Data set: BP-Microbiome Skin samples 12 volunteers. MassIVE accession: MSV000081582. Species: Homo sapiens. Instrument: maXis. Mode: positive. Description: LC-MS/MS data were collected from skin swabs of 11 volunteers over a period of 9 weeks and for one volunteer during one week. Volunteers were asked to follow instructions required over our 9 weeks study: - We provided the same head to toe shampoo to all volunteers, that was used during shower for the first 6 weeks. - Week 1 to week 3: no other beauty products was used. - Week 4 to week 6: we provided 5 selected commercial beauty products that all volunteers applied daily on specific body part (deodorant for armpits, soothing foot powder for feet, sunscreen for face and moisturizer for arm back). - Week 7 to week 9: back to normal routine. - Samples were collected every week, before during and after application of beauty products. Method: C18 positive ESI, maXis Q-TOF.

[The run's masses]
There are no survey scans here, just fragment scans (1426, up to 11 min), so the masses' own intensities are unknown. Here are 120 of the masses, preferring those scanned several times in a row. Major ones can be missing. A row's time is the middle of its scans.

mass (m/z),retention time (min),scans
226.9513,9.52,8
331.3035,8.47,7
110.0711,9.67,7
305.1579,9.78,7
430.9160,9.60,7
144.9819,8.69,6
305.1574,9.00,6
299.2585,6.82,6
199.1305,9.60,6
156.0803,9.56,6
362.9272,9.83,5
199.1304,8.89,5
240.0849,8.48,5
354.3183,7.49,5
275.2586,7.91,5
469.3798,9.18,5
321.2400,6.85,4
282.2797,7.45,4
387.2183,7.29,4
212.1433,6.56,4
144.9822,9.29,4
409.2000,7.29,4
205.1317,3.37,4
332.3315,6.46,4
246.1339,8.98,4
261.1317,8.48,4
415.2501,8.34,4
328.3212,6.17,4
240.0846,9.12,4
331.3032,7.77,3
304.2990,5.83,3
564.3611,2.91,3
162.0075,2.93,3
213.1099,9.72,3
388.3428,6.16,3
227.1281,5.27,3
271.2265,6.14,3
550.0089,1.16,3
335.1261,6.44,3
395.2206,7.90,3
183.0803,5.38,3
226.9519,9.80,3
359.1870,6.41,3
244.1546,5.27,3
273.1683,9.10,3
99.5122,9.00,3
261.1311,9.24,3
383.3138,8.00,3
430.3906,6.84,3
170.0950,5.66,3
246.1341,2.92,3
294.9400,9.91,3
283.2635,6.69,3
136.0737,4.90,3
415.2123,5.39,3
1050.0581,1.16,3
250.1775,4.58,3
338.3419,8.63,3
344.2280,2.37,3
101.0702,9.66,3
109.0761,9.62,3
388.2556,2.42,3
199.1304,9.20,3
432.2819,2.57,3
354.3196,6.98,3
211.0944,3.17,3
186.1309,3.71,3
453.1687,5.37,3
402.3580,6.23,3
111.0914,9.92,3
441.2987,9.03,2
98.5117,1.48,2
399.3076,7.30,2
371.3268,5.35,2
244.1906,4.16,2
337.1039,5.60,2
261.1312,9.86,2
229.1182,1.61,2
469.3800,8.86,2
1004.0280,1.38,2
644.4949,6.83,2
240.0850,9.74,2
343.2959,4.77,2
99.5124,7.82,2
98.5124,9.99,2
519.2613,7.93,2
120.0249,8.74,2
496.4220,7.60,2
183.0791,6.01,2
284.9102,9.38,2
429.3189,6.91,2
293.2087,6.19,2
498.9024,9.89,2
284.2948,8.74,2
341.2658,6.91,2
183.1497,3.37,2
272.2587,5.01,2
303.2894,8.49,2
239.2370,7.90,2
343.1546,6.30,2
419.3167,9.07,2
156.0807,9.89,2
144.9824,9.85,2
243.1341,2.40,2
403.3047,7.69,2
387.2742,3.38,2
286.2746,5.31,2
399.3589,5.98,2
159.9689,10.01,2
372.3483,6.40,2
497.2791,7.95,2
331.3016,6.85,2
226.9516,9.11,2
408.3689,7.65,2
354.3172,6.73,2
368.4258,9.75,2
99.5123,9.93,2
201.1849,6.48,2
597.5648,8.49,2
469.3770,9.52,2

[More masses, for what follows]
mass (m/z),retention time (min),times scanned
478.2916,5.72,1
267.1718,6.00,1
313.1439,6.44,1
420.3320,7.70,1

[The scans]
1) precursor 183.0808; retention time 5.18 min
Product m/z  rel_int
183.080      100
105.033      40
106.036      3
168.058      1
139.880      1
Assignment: C13H11O+; most likely C13H10O as [M+H]+. No structure assigned. A better scan would help confirm this. Estimated probability 0.72.
Structure candidates for C13H10O [M+H]+, most likely first: Benzophenone, O=C(c1ccccc1)c1ccccc1 0.19 | Atractylodin, CC=CC#CC#CC=Cc1ccco1 0.03 | not listed 0.78
Annotated peaks: 183.080 C13H11O+ precursor | 105.033 C7H5O+

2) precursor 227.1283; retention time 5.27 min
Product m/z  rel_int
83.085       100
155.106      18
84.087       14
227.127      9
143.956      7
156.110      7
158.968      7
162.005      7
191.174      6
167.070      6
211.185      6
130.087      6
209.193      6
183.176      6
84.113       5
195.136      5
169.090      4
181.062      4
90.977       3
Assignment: C12H19O4+; most likely C12H18O4 as [M+H]+. No structure assigned. Estimated probability 0.77.
Structure candidates for C12H18O4 [M+H]+, most likely first: 1,6-Bis(acryloyloxy)hexane, C=CC(=O)OCCCCCCOC(=O)C=C 0.17 | (3-methyl-5-prop-2-enoyloxypentyl) prop-2-enoate, C=CC(=O)OCCC(C)CCOC(=O)C=C 0.05 | not listed 0.78
Annotated peaks: 227.127 C12H19O4+ precursor | 167.070 C9H11O3+ | 155.106 C9H15O2+ | 83.085 C6H11+

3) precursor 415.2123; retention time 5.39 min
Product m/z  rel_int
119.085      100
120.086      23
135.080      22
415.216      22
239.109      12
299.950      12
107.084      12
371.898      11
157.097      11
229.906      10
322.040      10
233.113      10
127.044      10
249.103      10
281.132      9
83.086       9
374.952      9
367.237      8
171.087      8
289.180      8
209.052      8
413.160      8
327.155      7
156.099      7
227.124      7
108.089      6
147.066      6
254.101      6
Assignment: C24H31O6+; most likely C24H30O6 as [M+H]+. No structure assigned. Estimated probability 0.78.
Annotated peaks: 289.180 C18H25O3+ | 281.132 C22H17+ | 147.066 C6H11O4+ | 135.080 C9H11O+ | 119.085 C9H11+ | 107.084 C8H11+ | 83.086 C6H11+

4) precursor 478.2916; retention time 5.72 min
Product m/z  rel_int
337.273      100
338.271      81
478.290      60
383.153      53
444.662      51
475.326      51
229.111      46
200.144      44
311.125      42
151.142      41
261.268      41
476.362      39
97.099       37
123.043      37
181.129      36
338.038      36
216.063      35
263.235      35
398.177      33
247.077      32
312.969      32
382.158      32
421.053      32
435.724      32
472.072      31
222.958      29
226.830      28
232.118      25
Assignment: Level 3: LPE 18:2 | C23H44NO7P | [M+H]+.
Annotated peaks: 478.290 C23H45NO7P+ precursor | 338.271 C20H36NO3+ | 337.273 C21H37O3+ | 311.125 C12H24O7P+ | 263.235 C18H31O+ | 216.063 C5H15NO6P+ | 200.144 C14H18N+ | 123.043 C7H7O2+

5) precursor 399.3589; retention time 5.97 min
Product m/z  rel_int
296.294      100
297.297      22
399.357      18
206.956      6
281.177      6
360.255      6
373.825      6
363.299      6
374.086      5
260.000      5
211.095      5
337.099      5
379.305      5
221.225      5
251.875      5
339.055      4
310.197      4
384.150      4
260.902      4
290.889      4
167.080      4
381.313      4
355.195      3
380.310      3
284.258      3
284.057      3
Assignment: Likely pendecamaine, CCCCCCCCCCCCCCCC(=O)NCCC[N+](C)(C)CC(=O)[O-] or a close isomer (C23H46N2O3, [M+H]+). A better scan would help confirm this. Estimated probability 0.75.
Annotated peaks: 399.357 C23H47N2O3+ precursor | 296.294 C19H38NO+ | 221.225 C16H29+

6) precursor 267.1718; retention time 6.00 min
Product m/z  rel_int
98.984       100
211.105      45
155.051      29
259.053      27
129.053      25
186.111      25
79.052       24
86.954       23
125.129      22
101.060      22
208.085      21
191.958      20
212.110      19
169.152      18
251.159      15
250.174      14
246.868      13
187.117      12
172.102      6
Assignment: Tentatively Tributyl phosphate, CCCCOP(=O)(OCCCC)OCCCC or a related isomer (C12H27O4P, [M+H]+). Some main peaks are unassigned, so the spectrum may be mixed.

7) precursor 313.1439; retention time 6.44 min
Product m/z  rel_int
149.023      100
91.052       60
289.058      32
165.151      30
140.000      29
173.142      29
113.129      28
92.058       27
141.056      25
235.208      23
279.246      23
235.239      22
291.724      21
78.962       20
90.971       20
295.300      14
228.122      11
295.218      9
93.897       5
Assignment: Tentatively Benzyl butyl phthalate, CCCCOC(=O)c1ccccc1C(=O)OCc1ccccc1 or a related isomer (C19H20O4, [M+H]+). Some main peaks are unassigned, so the spectrum may be mixed.

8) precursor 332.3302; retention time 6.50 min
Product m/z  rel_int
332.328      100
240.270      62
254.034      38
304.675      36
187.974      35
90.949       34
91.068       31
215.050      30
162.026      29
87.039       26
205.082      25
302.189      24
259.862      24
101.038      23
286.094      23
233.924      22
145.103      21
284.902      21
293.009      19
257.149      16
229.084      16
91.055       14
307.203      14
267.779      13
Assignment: Tentatively Benzyl-dimethyl-tetradecylammonium, CCCCCCCCCCCCCC[N+](C)(C)Cc1ccccc1 or a related isomer (C23H42N, [M]+). Some main peaks are unassigned, so the spectrum may be mixed.

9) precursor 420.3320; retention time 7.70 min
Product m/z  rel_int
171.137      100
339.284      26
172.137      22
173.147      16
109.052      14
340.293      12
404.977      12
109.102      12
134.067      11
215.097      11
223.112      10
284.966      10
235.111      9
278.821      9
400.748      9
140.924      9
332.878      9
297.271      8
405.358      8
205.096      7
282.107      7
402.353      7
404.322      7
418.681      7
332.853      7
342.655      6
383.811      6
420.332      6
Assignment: [M+NH4]+ of C22H42O6; best candidate, uncertain: Triethylene glycol bis(2-ethylhexanoate), CCCCC(CC)C(=O)OCCOCCOCCOC(=O)C(CC)CCCC. A better scan would help confirm this. Estimated probability 0.53.
Structure candidates for C22H42O6 [M+NH4]+, most likely first: Triethylene glycol bis(2-ethylhexanoate), CCCCC(CC)C(=O)OCCOCCOCCOC(=O)C(CC)CCCC 0.53 | 2-[2-(2-octanoyloxyethoxy)ethoxy]ethyl octanoate, CCCCCCCC(=O)OCCOCCOCCOC(=O)CCCCCCC 0.10 | not listed 0.37
Annotated peaks: 420.332 C22H46NO6+ precursor | 171.137 C10H19O2+ | 109.102 C8H13+

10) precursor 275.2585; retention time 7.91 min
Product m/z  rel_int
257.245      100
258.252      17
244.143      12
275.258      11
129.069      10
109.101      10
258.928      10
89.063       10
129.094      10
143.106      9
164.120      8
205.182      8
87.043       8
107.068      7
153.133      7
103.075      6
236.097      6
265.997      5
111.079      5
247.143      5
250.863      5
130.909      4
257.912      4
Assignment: C16H35O3+; most likely C16H34O3 as [M+H]+. No structure assigned. A better scan would help confirm this. Estimated probability 0.80.
Annotated peaks: 275.258 C16H35O3+ precursor | 257.245 C16H33O2+ | 143.106 C8H15O2+ | 111.079 C7H11O+ | 109.101 C8H13+ | 103.075 C5H11O2+ | 87.043 C4H7O2+

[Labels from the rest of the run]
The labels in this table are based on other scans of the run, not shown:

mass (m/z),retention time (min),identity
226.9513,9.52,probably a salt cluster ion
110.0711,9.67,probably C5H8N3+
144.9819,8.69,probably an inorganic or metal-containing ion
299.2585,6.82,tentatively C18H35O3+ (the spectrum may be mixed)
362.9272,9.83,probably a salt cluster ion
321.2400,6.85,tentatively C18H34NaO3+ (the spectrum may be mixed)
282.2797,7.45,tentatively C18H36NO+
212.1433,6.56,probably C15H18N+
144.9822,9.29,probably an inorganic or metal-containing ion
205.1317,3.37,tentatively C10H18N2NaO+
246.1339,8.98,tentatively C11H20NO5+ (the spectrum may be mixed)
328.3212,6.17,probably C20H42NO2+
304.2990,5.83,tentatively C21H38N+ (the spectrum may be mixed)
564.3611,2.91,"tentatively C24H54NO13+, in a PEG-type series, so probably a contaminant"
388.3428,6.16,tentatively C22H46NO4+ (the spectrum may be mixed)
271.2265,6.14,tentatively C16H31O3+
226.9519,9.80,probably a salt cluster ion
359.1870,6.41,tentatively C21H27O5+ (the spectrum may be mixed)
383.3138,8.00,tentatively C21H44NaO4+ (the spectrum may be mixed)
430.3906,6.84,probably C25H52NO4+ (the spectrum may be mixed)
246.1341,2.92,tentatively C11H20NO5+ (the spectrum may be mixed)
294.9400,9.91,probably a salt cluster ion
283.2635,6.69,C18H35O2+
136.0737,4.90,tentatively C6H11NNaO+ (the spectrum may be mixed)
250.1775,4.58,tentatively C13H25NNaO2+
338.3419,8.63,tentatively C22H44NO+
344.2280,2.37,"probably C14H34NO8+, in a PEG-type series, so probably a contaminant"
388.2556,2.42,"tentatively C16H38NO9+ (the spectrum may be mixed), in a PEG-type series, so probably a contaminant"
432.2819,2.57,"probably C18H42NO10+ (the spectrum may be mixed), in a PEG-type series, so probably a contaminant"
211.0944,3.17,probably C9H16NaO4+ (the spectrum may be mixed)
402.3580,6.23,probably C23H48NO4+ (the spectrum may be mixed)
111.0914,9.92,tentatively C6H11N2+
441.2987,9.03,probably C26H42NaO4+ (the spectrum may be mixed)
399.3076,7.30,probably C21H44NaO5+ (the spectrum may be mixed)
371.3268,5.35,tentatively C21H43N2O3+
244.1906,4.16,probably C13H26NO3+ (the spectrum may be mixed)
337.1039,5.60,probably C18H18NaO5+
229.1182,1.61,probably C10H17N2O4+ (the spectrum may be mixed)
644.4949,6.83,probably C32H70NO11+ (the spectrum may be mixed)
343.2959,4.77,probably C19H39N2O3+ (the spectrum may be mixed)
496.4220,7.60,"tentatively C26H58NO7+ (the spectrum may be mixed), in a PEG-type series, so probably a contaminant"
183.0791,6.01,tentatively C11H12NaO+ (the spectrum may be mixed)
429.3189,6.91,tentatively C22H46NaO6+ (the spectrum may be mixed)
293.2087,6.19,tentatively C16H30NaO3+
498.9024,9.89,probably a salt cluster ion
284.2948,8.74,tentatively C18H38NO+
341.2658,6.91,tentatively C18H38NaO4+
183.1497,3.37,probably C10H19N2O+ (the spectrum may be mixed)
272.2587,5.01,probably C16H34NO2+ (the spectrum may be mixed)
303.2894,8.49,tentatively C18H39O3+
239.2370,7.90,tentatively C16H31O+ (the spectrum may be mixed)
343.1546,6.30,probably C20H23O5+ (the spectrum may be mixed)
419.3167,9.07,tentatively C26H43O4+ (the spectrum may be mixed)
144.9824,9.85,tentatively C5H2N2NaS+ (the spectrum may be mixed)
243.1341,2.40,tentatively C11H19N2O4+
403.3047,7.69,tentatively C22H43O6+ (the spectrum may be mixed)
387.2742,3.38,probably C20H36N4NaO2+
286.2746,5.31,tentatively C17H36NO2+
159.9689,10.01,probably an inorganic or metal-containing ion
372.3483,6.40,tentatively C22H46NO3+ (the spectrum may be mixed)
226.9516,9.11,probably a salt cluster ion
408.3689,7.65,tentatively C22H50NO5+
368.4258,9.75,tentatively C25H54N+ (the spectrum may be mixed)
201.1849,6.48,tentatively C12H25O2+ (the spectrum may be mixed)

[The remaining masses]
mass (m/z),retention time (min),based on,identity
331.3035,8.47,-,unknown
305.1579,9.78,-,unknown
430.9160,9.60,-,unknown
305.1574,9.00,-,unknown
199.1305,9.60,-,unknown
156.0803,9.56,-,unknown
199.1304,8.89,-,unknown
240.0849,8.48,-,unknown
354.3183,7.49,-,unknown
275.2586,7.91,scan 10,probably C16H34O3 [M+H]+
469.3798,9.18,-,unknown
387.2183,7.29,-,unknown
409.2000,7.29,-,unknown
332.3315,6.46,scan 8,"tentatively Benzyl-dimethyl-tetradecylammonium or an isomer, C23H42N [M]+ (the spectrum may be mixed), usually a lab contaminant"
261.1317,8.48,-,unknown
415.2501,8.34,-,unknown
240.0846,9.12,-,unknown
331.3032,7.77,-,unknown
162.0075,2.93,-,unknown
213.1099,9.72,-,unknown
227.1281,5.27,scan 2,probably C12H18O4 [M+H]+
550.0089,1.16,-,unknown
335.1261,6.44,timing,"probably [M+Na]+ of the molecule that gives 313.1439 (tentatively Benzyl butyl phthalate or an isomer), usually a lab contaminant"
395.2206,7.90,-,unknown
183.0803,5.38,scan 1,probably C13H10O [M+H]+
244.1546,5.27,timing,probably [M+NH4]+ of the molecule that gives 227.1281 (C12H18O4)
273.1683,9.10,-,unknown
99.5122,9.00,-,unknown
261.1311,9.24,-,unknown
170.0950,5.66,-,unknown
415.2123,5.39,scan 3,probably C24H30O6 [M+H]+
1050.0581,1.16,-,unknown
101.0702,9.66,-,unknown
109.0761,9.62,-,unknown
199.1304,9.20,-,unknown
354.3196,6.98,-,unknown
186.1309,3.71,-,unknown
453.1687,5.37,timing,probably [M+K]+ of the molecule that gives 415.2123 (C24H30O6)
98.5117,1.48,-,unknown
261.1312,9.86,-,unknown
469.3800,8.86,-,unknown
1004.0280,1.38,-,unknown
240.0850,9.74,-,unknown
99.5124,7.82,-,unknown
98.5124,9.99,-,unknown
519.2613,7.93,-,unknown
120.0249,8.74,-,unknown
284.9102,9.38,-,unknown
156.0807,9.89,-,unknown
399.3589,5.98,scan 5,"likely pendecamaine or an isomer, C23H46N2O3 [M+H]+, usually a lab contaminant"
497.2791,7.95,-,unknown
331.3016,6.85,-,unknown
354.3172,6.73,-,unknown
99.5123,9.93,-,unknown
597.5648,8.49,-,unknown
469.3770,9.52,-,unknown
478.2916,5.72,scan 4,"LPE 18:2, C23H44NO7P [M+H]+"
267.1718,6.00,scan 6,"tentatively Tributyl phosphate or an isomer, C12H27O4P [M+H]+ (the spectrum may be mixed), usually a lab contaminant"
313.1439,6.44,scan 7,"tentatively Benzyl butyl phthalate or an isomer, C19H20O4 [M+H]+ (the spectrum may be mixed), usually a lab contaminant"
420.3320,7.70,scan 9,"tentatively Triethylene glycol bis(2-ethylhexanoate), C22H42O6 [M+NH4]+, usually a lab contaminant"

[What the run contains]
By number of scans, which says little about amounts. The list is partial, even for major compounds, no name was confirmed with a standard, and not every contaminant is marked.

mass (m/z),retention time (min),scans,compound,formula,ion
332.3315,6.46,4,"tentatively Benzyl-dimethyl-tetradecylammonium or an isomer (the spectrum may be mixed), usually a lab contaminant",C23H42N,[M]+
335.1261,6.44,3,"tentatively Benzyl butyl phthalate or an isomer (the spectrum may be mixed), usually a lab contaminant",C19H20O4,probably [M+Na]+
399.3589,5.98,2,"likely pendecamaine or an isomer, usually a lab contaminant",C23H46N2O3,[M+H]+
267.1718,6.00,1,"tentatively Tributyl phosphate or an isomer (the spectrum may be mixed), usually a lab contaminant",C12H27O4P,[M+H]+
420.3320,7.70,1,"tentatively Triethylene glycol bis(2-ethylhexanoate), usually a lab contaminant",C22H42O6,[M+NH4]+
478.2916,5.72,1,LPE 18:2,C23H44NO7P,[M+H]+